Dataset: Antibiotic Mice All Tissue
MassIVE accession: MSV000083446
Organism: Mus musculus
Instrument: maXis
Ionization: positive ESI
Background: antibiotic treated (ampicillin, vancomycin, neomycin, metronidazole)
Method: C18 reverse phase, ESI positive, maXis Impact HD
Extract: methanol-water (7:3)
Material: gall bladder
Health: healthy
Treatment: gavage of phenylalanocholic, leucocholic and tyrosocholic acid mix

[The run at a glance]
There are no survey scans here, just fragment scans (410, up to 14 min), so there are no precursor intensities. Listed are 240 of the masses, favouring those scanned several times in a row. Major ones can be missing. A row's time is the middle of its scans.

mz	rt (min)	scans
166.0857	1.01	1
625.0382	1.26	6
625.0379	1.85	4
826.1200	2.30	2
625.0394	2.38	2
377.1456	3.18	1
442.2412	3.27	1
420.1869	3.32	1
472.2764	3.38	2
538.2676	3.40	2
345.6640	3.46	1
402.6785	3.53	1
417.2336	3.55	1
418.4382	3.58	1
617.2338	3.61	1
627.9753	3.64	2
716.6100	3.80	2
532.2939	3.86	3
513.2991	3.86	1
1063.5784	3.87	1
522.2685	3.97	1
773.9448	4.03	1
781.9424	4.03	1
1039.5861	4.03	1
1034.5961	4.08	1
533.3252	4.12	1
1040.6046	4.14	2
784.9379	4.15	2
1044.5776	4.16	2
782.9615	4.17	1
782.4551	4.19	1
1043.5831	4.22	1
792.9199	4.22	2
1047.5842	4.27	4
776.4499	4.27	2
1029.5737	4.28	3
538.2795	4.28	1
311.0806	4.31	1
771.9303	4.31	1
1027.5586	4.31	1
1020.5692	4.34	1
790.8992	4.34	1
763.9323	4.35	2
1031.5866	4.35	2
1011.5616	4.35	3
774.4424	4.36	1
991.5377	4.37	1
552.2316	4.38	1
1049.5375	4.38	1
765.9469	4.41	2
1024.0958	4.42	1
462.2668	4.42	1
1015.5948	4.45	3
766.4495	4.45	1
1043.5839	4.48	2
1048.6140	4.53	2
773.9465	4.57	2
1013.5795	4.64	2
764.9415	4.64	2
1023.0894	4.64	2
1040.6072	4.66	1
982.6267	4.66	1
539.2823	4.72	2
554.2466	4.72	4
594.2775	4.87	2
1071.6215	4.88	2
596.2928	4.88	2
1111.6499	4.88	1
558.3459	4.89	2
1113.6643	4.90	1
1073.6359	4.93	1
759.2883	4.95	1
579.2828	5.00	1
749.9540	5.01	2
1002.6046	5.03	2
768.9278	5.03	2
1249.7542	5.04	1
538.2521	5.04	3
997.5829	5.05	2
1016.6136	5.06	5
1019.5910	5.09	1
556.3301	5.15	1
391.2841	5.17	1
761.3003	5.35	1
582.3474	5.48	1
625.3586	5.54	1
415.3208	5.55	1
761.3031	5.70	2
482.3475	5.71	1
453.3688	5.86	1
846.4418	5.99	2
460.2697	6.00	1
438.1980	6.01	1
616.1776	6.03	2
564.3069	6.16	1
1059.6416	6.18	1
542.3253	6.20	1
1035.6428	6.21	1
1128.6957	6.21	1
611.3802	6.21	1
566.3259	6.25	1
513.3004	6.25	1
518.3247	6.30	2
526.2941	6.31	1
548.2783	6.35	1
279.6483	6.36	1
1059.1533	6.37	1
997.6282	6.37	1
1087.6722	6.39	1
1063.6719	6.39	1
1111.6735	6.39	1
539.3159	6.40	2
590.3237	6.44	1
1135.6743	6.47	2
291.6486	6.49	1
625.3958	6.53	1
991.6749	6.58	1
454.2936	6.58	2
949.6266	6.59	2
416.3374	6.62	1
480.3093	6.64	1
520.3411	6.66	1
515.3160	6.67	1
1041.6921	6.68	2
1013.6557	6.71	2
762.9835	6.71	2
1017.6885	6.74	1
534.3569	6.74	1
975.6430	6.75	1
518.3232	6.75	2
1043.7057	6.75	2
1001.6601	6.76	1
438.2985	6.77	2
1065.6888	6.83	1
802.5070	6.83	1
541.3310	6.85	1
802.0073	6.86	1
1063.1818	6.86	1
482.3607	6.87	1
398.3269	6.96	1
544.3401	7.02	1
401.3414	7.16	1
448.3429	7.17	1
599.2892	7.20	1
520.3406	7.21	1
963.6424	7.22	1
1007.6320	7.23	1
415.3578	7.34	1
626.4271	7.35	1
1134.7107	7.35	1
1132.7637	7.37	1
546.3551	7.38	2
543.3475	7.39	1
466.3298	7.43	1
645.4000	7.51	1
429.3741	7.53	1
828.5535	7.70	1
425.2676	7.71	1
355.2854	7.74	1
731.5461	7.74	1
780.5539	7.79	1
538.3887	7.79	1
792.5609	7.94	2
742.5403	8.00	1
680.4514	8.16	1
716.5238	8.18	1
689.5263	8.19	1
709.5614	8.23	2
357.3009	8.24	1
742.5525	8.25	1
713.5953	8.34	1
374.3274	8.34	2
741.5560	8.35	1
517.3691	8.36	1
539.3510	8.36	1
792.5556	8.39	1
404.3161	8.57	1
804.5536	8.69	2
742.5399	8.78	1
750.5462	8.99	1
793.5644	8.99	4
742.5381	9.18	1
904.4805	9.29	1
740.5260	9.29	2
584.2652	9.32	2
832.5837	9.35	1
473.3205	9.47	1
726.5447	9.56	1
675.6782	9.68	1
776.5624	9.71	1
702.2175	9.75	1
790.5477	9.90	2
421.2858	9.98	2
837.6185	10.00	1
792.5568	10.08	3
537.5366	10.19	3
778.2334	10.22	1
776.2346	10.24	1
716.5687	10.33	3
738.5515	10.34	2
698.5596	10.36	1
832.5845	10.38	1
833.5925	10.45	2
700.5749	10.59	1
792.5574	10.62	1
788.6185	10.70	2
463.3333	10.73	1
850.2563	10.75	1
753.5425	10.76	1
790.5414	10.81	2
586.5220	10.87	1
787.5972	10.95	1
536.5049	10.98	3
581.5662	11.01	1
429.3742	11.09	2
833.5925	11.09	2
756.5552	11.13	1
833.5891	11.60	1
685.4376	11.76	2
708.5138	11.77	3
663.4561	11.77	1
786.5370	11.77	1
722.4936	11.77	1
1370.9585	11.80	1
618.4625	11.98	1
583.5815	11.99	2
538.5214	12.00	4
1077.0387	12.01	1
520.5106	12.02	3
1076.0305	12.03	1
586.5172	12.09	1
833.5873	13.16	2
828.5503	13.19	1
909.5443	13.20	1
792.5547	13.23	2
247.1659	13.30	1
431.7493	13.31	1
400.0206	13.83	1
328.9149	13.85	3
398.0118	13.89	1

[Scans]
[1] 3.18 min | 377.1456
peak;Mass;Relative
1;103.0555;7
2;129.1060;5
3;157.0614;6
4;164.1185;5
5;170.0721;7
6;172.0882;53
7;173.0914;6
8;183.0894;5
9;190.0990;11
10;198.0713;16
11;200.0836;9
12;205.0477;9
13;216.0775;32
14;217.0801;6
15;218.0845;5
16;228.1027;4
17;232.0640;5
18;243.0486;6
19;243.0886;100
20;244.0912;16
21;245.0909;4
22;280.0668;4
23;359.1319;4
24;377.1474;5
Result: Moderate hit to Riboflavin, O=c1nc2n(CC(O)C(O)C(O)CO)c3cc(C)c(C)cc3nc-2c(=O)[nH]1; C17H20N4O6 as [M+H]+. The formula is firmer than the structure.
Peaks:
- 157.0614 = C6H9N2O3+
- 170.0721 = C10H8N3+
- 172.0882 = C12H12O+•
- 190.0990 = C12H14O2+•
- 198.0713 = C4H12N3O6+
- 216.0775 = C11H10N3O2+
- 377.1474 = precursor

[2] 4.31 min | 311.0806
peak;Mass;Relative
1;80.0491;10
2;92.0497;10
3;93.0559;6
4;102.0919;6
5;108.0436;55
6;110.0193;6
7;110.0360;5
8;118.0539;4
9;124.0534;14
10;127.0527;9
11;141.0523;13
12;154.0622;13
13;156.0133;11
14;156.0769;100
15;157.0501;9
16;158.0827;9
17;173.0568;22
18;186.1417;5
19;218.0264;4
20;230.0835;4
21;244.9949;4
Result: [M+H]+ of C12H14N4O4S. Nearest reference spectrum Sulfadimethoxine, COc1cc(NS(=O)(=O)c2ccc(N)cc2)nc(OC)n1; the fit is partial, so an isomer is as likely. The spectrum does not separate it from Sulfadoxine (COc1ncnc(NS(=O)(=O)c2ccc(N)cc2)c1OC).
Peaks:
- 80.0491 = C5H6N+
- 92.0497 = C6H6N+
- 108.0436 = C6H6NO+
- 141.0523 = C5H7N3O2+•
- 154.0622 = C8H10O3+•
- 156.0769 = C6H10N3O2+
- 173.0568 = C6H9N2O4+
- 218.0264 = C11H8NO2S+

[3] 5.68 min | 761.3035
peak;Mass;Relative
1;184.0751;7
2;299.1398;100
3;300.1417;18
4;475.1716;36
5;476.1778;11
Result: Tentatively Bilirubin glucuronide, C=CC1=C(C)C(=Cc2[nH]c(Cc3[nH]c(C=C4NC(=O)C(C)=C4C=C)c(C)c3CCC(=O)O)c(CCC(=O)OC3OC(C(=O)O)C(O)C(O)C3O)c2C)NC1=O or a related isomer (C39H44N4O12, [M+H]+).
Candidates for C39H44N4O12 [M+H]+, with the chance of each:
- Bilirubin glucuronide, C=CC1=C(C)C(=Cc2[nH]c(Cc3[nH]c(C=C4NC(=O)C(C)=C4C=C)c(C)c3CCC(=O)O)c(CCC(=O)OC3OC(C(=O)O)C(O)C(O)C3O)c2C)NC1=O: 23%
- mono(glucosyluronic acid)bilirubin, C=CC1=C(C)C(=Cc2[nH]c(Cc3[nH]c(C=C4NC(=O)C(C)=C4C=C)c(C)c3CCC(=O)OC3OC(C(=O)O)C(O)C(O)C3O)c(CCC(=O)O)c2C)NC1=O: 21%
- C=CC1=C(C)C(=Cc2[nH]c(Cc3[nH]c(C=C4NC(=O)C(C)=C4C=C)c(C)c3CCC(=O)O)c(CCC(=O)OC3C(O)C(O)OC(C(=O)O)C3O)c2C)NC1=O: 3%
- C=CC1=C(C)C(=Cc2[nH]c(Cc3[nH]c(C=C4NC(=O)C(C)=C4C=C)c(C)c3CCC(=O)O)c(CCC(=O)OC3C(O)OC(C(=O)O)C(O)C3O)c2C)NC1=O: 3%
- something else: 50%
Peaks:
- 299.1398 = C17H19N2O3+

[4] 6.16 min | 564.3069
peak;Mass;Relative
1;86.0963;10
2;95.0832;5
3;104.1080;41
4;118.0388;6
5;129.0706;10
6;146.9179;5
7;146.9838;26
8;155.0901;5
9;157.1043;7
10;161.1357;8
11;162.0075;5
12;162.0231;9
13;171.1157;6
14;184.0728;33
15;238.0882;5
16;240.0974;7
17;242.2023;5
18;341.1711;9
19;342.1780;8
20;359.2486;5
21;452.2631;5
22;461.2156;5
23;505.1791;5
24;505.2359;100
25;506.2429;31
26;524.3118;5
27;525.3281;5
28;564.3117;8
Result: A weak lead: LPC 20:5, C28H48NO7P, [M+Na]+.
Peaks:
- 86.0963 = C5H12N+
- 104.1080 = C5H14NO+
- 129.0706 = C10H9+
- 146.9838 = C4H4O4P+
- 171.1157 = C13H15+
- 342.1780 = C15H30NNaO4P+
- 505.2359 = C25H39NaO7P+
- 506.2429 = C25H40NaO7P+•
- 564.3117 = precursor

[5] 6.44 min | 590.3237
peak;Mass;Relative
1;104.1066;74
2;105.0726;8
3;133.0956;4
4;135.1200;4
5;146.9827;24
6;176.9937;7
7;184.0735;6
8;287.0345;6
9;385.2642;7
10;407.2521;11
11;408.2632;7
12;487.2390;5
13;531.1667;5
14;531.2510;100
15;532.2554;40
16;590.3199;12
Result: A weak lead: LPC 22:6, C30H50NO7P, [M+Na]+.
Peaks:
- 104.1066 = C5H14NO+
- 146.9827 = C2H5NaO4P+
- 531.2510 = C27H41NaO7P+
- 590.3199 = precursor

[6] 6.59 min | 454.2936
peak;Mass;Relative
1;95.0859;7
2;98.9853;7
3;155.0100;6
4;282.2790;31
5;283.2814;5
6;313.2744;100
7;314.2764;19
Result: Lipid: LPE 16:0 (C21H44NO7P, [M+H]+).
Peaks:
- 95.0859 = C7H11+
- 155.0100 = C3H8O5P+
- 282.2790 = C18H36NO+
- 313.2744 = C19H37O3+

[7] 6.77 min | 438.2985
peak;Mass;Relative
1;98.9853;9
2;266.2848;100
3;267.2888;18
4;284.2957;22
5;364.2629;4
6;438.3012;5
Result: [M+H]+ of C21H44NO6P. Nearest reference: LPE O-16:1; the fit is partial.
Peaks:
- 98.9853 = H4O4P+
- 266.2848 = C18H36N+
- 284.2957 = C18H38NO+
- 364.2629 = C18H39NO4P+
- 438.3012 = precursor

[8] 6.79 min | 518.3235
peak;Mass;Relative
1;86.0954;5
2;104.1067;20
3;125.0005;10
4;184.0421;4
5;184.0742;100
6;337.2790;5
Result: Fragments are those of a lysophosphatidylcholine. Mass fits LPC 18:3, C26H48NO7P, as [M+H]+. The chain is known only by its carbons and double bonds.
Peaks:
- 86.0954 = C5H12N+
- 104.1067 = C5H14NO+
- 125.0005 = C2H6O4P+

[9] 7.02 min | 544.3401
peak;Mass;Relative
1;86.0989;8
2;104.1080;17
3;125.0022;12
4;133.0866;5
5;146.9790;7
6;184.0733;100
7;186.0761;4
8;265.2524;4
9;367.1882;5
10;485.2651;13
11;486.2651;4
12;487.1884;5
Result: Probably LPC 20:4, C28H50NO7P, as [M+H]+.
Peaks:
- 104.1080 = C5H14NO+
- 265.2524 = C18H33O+
- 367.1882 = C16H32O7P+
- 485.2651 = C25H42O7P+

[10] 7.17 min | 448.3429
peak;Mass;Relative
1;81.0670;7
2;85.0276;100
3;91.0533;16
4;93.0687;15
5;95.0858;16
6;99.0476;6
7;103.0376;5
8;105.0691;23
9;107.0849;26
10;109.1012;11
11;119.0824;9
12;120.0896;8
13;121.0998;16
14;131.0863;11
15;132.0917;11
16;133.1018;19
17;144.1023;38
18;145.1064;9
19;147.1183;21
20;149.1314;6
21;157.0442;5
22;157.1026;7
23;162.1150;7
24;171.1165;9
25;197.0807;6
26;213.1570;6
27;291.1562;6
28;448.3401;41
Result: [M+H]+ of C27H45NO4. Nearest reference: CAR 20:4; the fit is partial.
Peaks:
- 85.0276 = C4H5O2+
- 91.0533 = C7H7+
- 93.0687 = C7H9+
- 95.0858 = C7H11+
- 105.0691 = C8H9+
- 107.0849 = C8H11+
- 109.1012 = C8H13+
- 131.0863 = C10H11+
- 133.1018 = C10H13+
- 144.1023 = C7H14NO2+
- 149.1314 = C11H17+
- 171.1165 = C13H15+
- 448.3401 = precursor

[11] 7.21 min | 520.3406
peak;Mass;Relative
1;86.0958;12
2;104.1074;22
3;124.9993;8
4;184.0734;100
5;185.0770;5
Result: [M+H]+ of LPC 18:2, C26H50NO7P (rule-based lipid annotation). Double-bond position and branching are not determined.
Peaks:
- 86.0958 = C5H12N+
- 104.1074 = C5H14NO+
- 124.9993 = C2H6O4P+

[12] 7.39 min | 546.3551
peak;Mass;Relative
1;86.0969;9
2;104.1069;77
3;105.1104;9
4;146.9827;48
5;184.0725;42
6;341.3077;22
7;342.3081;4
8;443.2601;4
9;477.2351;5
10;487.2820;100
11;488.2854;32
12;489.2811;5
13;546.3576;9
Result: Level 3: C26H54NO7P | [M+Na]+ | LPC 18:0 or isomer.
Peaks:
- 104.1069 = C5H14NO+
- 146.9827 = C2H5NaO4P+
- 341.3077 = C24H39N+•
- 487.2820 = C23H45NaO7P+
- 546.3576 = precursor

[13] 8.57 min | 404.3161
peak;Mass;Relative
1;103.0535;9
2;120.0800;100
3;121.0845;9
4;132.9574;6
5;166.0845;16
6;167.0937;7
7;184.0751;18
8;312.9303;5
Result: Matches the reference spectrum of Phe-C16:0. Formula C25H41NO3, ion [M+H]+, structure CCCCCCCCCCCCCCCC(=O)NC(Cc1ccccc1)C(=O)O. The isomer FA 16:0 amide of phenylalanine fits about as well.
Peaks:
- 103.0535 = C8H7+
- 120.0800 = C8H10N+

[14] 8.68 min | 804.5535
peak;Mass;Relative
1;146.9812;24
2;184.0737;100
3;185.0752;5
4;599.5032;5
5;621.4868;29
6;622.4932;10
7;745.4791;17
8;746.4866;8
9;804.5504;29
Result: [M+H]+ of PC 38:7, C46H78NO8P.
Peaks:
- 599.5032 = C39H67O4+
- 622.4932 = C37H69NO4P+
- 745.4791 = C43H70O8P+
- 804.5504 = precursor

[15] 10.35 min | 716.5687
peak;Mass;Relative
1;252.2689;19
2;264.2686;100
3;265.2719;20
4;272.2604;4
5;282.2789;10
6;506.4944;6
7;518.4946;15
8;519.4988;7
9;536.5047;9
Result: Probably HexCer 34:1;O3, C40H77NO9, as [M+H]+.
Peaks:
- 252.2689 = C17H34N+
- 264.2686 = C18H34N+
- 282.2789 = C18H36NO+
- 506.4944 = C33H64NO2+
- 518.4946 = C34H64NO2+
- 536.5047 = C34H66NO3+

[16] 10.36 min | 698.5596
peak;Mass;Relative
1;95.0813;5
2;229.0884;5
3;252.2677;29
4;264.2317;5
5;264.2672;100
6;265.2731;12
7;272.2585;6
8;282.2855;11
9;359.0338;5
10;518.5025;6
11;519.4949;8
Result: Elutes with scan 15, and the two masses fit one molecule, C40H77NO9, as [M+H]+ there and [M+H-H2O]+ here. Without that clue: Fragments are those of a hexosylceramide. Mass fits HexCer 18:1;O2/16:1, C40H75NO8, as [M+H]+. Double-bond positions are not determined.
Peaks:
- 252.2677 = C17H34N+
- 264.2317 = C17H30NO+
- 264.2672 = C18H34N+
- 272.2585 = C16H34NO2+
- 519.4949 = C38H63+

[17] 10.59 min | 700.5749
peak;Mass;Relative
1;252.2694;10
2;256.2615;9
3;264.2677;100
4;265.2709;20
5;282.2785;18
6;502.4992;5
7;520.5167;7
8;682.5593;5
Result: [M+H]+ of HexCer 18:1;O2/16:0, C40H77NO8 (rule-based lipid annotation).
Peaks:
- 252.2694 = C17H34N+
- 256.2615 = C16H34NO+
- 264.2677 = C18H34N+
- 282.2785 = C18H36NO+
- 502.4992 = C34H64NO+
- 682.5593 = C40H76NO7+

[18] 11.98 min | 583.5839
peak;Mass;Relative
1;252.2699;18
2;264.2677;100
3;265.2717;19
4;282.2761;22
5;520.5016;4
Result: A weak lead: Cer 36:1;O2, C36H71NO3, [M+NH4]+.
Peaks:
- 252.2699 = C17H34N+
- 264.2677 = C18H34N+

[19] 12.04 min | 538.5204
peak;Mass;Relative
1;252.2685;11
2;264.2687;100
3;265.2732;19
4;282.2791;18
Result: ceramide; Cer 18:1;O2/16:0; C34H67NO3; [M+H]+. Double-bond positions are not determined.
Peaks:
- 252.2685 = C17H34N+
- 264.2687 = C18H34N+
- 282.2791 = C18H36NO+

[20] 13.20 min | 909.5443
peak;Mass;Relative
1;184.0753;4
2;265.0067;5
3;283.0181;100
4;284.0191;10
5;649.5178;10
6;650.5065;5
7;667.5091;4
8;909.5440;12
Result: A weak lead: PI 38:4, C47H83O13P, [M+Na]+.
Peaks:
- 283.0181 = C6H13NaO9P+
- 909.5440 = precursor

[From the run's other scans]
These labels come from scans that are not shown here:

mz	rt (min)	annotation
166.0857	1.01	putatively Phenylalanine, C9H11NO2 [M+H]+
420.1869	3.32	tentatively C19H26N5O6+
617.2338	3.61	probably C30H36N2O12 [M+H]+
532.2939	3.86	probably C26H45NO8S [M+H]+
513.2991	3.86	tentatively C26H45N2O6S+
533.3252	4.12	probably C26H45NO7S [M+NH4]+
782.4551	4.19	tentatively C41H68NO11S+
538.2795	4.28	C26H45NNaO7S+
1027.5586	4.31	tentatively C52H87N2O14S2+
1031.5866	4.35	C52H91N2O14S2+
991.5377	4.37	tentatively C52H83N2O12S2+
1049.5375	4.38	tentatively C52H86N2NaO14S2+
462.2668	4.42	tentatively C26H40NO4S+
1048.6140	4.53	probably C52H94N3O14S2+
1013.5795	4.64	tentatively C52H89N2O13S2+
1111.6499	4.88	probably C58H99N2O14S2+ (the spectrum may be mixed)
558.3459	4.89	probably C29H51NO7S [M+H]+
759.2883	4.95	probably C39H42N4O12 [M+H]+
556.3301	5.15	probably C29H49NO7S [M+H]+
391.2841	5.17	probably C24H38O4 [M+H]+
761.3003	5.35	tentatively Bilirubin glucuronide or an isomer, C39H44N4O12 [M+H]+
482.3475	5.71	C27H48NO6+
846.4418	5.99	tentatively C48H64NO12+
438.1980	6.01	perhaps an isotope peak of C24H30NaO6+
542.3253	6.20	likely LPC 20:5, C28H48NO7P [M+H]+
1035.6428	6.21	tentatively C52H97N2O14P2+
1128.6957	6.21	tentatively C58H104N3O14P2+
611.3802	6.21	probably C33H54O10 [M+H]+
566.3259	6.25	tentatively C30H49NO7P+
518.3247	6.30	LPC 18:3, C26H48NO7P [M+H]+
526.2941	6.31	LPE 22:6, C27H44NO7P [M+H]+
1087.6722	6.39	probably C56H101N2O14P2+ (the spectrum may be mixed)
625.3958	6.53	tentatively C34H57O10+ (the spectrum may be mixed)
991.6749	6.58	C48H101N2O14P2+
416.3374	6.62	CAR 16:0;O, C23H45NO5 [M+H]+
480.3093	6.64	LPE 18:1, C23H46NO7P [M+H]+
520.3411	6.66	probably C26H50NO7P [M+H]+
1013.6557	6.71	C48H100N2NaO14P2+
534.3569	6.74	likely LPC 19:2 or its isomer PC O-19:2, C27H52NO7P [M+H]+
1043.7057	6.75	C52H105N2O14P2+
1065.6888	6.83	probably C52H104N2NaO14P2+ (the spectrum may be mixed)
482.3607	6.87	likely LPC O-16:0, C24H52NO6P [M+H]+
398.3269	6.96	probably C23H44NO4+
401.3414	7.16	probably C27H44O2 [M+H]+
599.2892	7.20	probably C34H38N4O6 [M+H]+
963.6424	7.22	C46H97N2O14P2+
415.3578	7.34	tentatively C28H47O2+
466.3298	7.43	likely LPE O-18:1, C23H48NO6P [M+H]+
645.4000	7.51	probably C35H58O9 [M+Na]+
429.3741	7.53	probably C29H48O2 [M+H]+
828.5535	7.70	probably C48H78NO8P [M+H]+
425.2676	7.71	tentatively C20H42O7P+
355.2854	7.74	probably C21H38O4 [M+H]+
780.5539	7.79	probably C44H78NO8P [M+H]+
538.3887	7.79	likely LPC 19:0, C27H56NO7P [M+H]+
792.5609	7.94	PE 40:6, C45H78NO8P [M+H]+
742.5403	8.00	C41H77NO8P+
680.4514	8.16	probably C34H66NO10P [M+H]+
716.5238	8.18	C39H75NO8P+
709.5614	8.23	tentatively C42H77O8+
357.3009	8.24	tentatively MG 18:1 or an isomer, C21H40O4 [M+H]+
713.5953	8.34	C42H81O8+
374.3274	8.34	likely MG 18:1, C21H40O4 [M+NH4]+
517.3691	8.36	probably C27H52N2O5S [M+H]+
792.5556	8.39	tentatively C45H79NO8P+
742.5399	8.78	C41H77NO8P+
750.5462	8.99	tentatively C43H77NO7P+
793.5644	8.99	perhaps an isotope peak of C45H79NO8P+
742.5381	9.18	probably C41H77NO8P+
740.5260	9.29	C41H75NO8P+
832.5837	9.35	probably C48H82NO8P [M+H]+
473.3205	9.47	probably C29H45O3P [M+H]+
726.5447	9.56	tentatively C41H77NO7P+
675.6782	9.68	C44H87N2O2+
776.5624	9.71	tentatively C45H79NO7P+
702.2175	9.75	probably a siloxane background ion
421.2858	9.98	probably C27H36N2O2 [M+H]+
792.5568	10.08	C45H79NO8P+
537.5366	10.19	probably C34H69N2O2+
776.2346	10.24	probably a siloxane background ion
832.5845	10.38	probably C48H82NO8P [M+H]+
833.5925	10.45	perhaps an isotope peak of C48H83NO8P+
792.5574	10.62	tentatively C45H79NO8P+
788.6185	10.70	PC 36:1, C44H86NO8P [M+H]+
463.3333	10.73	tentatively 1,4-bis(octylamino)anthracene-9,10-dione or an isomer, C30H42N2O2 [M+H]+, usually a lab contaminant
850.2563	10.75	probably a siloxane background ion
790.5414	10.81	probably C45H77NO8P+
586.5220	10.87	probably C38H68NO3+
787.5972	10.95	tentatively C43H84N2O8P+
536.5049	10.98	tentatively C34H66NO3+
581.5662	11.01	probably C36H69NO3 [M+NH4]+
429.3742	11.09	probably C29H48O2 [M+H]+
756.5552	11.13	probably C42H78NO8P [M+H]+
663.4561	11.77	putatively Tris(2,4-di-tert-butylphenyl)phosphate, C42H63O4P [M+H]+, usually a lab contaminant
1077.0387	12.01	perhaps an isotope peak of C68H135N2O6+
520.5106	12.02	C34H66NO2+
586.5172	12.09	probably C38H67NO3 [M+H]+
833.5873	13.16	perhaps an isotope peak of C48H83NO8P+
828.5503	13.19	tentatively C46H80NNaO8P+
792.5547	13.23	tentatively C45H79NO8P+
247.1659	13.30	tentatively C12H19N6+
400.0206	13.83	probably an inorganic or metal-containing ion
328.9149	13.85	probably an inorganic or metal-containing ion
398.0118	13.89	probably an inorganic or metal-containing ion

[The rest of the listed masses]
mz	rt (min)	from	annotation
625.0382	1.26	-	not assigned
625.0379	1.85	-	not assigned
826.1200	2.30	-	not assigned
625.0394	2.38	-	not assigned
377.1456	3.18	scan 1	tentatively Riboflavin or an isomer, C17H20N4O6 [M+H]+
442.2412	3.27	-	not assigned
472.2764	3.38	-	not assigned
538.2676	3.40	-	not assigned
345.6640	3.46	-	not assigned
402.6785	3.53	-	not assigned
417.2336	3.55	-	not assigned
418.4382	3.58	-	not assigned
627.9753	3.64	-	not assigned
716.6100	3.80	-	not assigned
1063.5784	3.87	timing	probably [2M+H]+ of the molecule that gives 532.2939 (C26H45NO8S)
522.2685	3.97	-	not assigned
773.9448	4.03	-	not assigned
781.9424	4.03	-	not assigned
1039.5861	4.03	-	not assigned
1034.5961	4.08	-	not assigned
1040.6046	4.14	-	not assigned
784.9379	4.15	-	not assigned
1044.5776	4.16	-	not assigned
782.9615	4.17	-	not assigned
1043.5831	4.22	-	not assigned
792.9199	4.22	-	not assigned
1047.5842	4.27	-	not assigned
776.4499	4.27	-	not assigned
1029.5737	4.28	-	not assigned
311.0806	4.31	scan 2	tentatively Sulfadimethoxine or an isomer, C12H14N4O4S [M+H]+, often an added standard
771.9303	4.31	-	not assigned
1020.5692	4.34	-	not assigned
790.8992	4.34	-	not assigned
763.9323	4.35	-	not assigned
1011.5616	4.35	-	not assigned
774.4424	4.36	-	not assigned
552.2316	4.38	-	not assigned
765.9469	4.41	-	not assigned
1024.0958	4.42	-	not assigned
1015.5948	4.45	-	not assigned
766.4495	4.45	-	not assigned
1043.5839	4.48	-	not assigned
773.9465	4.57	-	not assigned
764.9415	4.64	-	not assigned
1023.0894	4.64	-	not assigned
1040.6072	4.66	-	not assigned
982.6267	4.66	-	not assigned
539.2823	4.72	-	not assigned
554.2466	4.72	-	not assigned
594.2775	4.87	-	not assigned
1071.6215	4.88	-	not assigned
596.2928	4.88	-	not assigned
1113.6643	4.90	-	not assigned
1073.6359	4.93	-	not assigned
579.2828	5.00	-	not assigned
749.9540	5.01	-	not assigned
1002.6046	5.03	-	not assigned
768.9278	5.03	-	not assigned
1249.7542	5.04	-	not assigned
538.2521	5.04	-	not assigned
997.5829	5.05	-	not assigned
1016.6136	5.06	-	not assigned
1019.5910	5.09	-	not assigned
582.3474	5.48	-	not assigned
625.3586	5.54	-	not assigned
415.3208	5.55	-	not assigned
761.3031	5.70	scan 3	tentatively Bilirubin glucuronide or an isomer, C39H44N4O12 [M+H]+
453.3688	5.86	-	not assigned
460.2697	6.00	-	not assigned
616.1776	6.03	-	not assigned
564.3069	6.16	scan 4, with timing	probably [M+Na]+ of the molecule that gives 542.3253 (likely LPC 20:5)
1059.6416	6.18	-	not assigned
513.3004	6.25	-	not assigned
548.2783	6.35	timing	probably [M+Na]+ of the molecule that gives 526.2941 (LPE 22:6)
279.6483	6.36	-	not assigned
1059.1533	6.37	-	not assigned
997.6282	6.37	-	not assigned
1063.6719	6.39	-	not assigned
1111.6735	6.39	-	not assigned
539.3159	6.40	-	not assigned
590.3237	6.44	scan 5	tentatively LPC 22:6, C30H50NO7P [M+Na]+
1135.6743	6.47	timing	probably [2M+H]+ of the molecule that gives 590.3237 (tentatively LPC 22:6)
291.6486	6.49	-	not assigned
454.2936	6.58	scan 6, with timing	LPE 16:0, C21H44NO7P [M+H]+, though it may just be [M+K]+ of the molecule that gives 416.3374 (CAR 16:0;O)
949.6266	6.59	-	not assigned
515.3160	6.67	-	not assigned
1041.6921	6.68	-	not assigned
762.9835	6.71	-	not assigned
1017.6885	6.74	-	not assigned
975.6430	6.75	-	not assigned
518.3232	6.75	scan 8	LPC 18:3, C26H48NO7P [M+H]+
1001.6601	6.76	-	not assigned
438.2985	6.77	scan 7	tentatively LPE O-16:1 or an isomer, C21H44NO6P [M+H]+
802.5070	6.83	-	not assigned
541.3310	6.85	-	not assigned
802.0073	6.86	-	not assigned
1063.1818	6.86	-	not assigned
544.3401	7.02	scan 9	likely LPC 20:4, C28H50NO7P [M+H]+
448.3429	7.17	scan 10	tentatively CAR 20:4 or an isomer, C27H45NO4 [M+H]+
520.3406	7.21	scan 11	LPC 18:2, C26H50NO7P [M+H]+
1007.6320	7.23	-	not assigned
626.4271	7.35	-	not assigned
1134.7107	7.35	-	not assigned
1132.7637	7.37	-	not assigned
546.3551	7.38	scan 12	tentatively LPC 18:0 or an isomer, C26H54NO7P [M+Na]+
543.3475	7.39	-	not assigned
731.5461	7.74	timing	probably [2M+Na]+ of the molecule that gives 355.2854 (C21H38O4)
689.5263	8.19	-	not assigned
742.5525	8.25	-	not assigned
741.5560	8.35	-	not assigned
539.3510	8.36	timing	probably [M+Na]+ of the molecule that gives 517.3691 (C27H52N2O5S)
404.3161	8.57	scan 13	putatively Phe-C16:0 or an isomer, C25H41NO3 [M+H]+
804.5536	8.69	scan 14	PC 38:7, C46H78NO8P [M+H]+
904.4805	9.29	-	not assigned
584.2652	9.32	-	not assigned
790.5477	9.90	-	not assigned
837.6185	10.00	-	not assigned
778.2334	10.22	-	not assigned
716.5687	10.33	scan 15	likely HexCer 34:1;O3, C40H77NO9 [M+H]+
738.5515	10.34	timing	probably [M+Na]+ of the molecule that gives 716.5687 (likely HexCer 34:1;O3)
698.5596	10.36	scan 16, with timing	HexCer 18:1;O2/16:1, C40H75NO8 [M+H]+, though it may just be [M+H-H2O]+ of the molecule that gives 716.5687 (likely HexCer 34:1;O3)
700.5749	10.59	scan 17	HexCer 18:1;O2/16:0, C40H77NO8 [M+H]+
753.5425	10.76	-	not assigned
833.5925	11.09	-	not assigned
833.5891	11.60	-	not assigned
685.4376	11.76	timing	probably [M+Na]+ of the molecule that gives 663.4561 (putatively Tris(2,4-di-tert-butylphenyl)phosphate), usually a lab contaminant
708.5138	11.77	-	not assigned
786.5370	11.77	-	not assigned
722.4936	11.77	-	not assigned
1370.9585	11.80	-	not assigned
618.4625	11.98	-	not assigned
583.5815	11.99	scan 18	tentatively Cer 36:1;O2, C36H71NO3 [M+NH4]+
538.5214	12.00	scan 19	Cer 18:1;O2/16:0, C34H67NO3 [M+H]+
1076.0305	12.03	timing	probably [2M+H]+ of the molecule that gives 538.5214 (Cer 18:1;O2/16:0)
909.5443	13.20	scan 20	tentatively PI 38:4, C47H83O13P [M+Na]+
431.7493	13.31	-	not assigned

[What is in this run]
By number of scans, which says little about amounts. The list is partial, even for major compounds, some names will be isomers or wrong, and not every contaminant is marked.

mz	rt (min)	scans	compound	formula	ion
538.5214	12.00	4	Cer 18:1;O2/16:0	C34H67NO3	[M+H]+
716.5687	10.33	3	likely HexCer 34:1;O3	C40H77NO9	[M+H]+
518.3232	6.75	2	LPC 18:3	C26H48NO7P	[M+H]+
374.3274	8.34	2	likely MG 18:1	C21H40O4	[M+NH4]+
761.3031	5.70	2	tentatively Bilirubin glucuronide or an isomer	C39H44N4O12	[M+H]+
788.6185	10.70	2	PC 36:1	C44H86NO8P	[M+H]+
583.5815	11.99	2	tentatively Cer 36:1;O2	C36H71NO3	[M+NH4]+
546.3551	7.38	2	tentatively LPC 18:0 or an isomer	C26H54NO7P	[M+Na]+
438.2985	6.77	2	tentatively LPE O-16:1 or an isomer	C21H44NO6P	[M+H]+
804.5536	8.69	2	PC 38:7	C46H78NO8P	[M+H]+
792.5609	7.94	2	PE 40:6	C45H78NO8P	[M+H]+
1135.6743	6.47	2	tentatively LPC 22:6	C30H50NO7P	probably [2M+H]+
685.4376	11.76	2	putatively Tris(2,4-di-tert-butylphenyl)phosphate, usually a lab contaminant	C42H63O4P	probably [M+Na]+
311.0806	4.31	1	tentatively Sulfadimethoxine or an isomer, often an added standard	C12H14N4O4S	[M+H]+
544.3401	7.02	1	likely LPC 20:4	C28H50NO7P	[M+H]+
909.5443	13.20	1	tentatively PI 38:4	C47H83O13P	[M+Na]+
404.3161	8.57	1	putatively Phe-C16:0 or an isomer	C25H41NO3	[M+H]+
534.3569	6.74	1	likely LPC 19:2 or its isomer PC O-19:2	C27H52NO7P	[M+H]+
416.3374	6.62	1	CAR 16:0;O	C23H45NO5	[M+H]+
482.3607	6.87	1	likely LPC O-16:0	C24H52NO6P	[M+H]+
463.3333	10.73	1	tentatively 1,4-bis(octylamino)anthracene-9,10-dione or an isomer, usually a lab contaminant	C30H42N2O2	[M+H]+
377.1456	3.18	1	tentatively Riboflavin or an isomer	C17H20N4O6	[M+H]+
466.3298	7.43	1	likely LPE O-18:1	C23H48NO6P	[M+H]+
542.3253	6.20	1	likely LPC 20:5	C28H48NO7P	[M+H]+
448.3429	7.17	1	tentatively CAR 20:4 or an isomer	C27H45NO4	[M+H]+
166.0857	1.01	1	putatively Phenylalanine	C9H11NO2	[M+H]+
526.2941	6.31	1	LPE 22:6	C27H44NO7P	[M+H]+
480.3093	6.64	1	LPE 18:1	C23H46NO7P	[M+H]+
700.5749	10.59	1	HexCer 18:1;O2/16:0	C40H77NO8	[M+H]+
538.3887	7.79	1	likely LPC 19:0	C27H56NO7P	[M+H]+
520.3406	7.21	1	LPC 18:2	C26H50NO7P	[M+H]+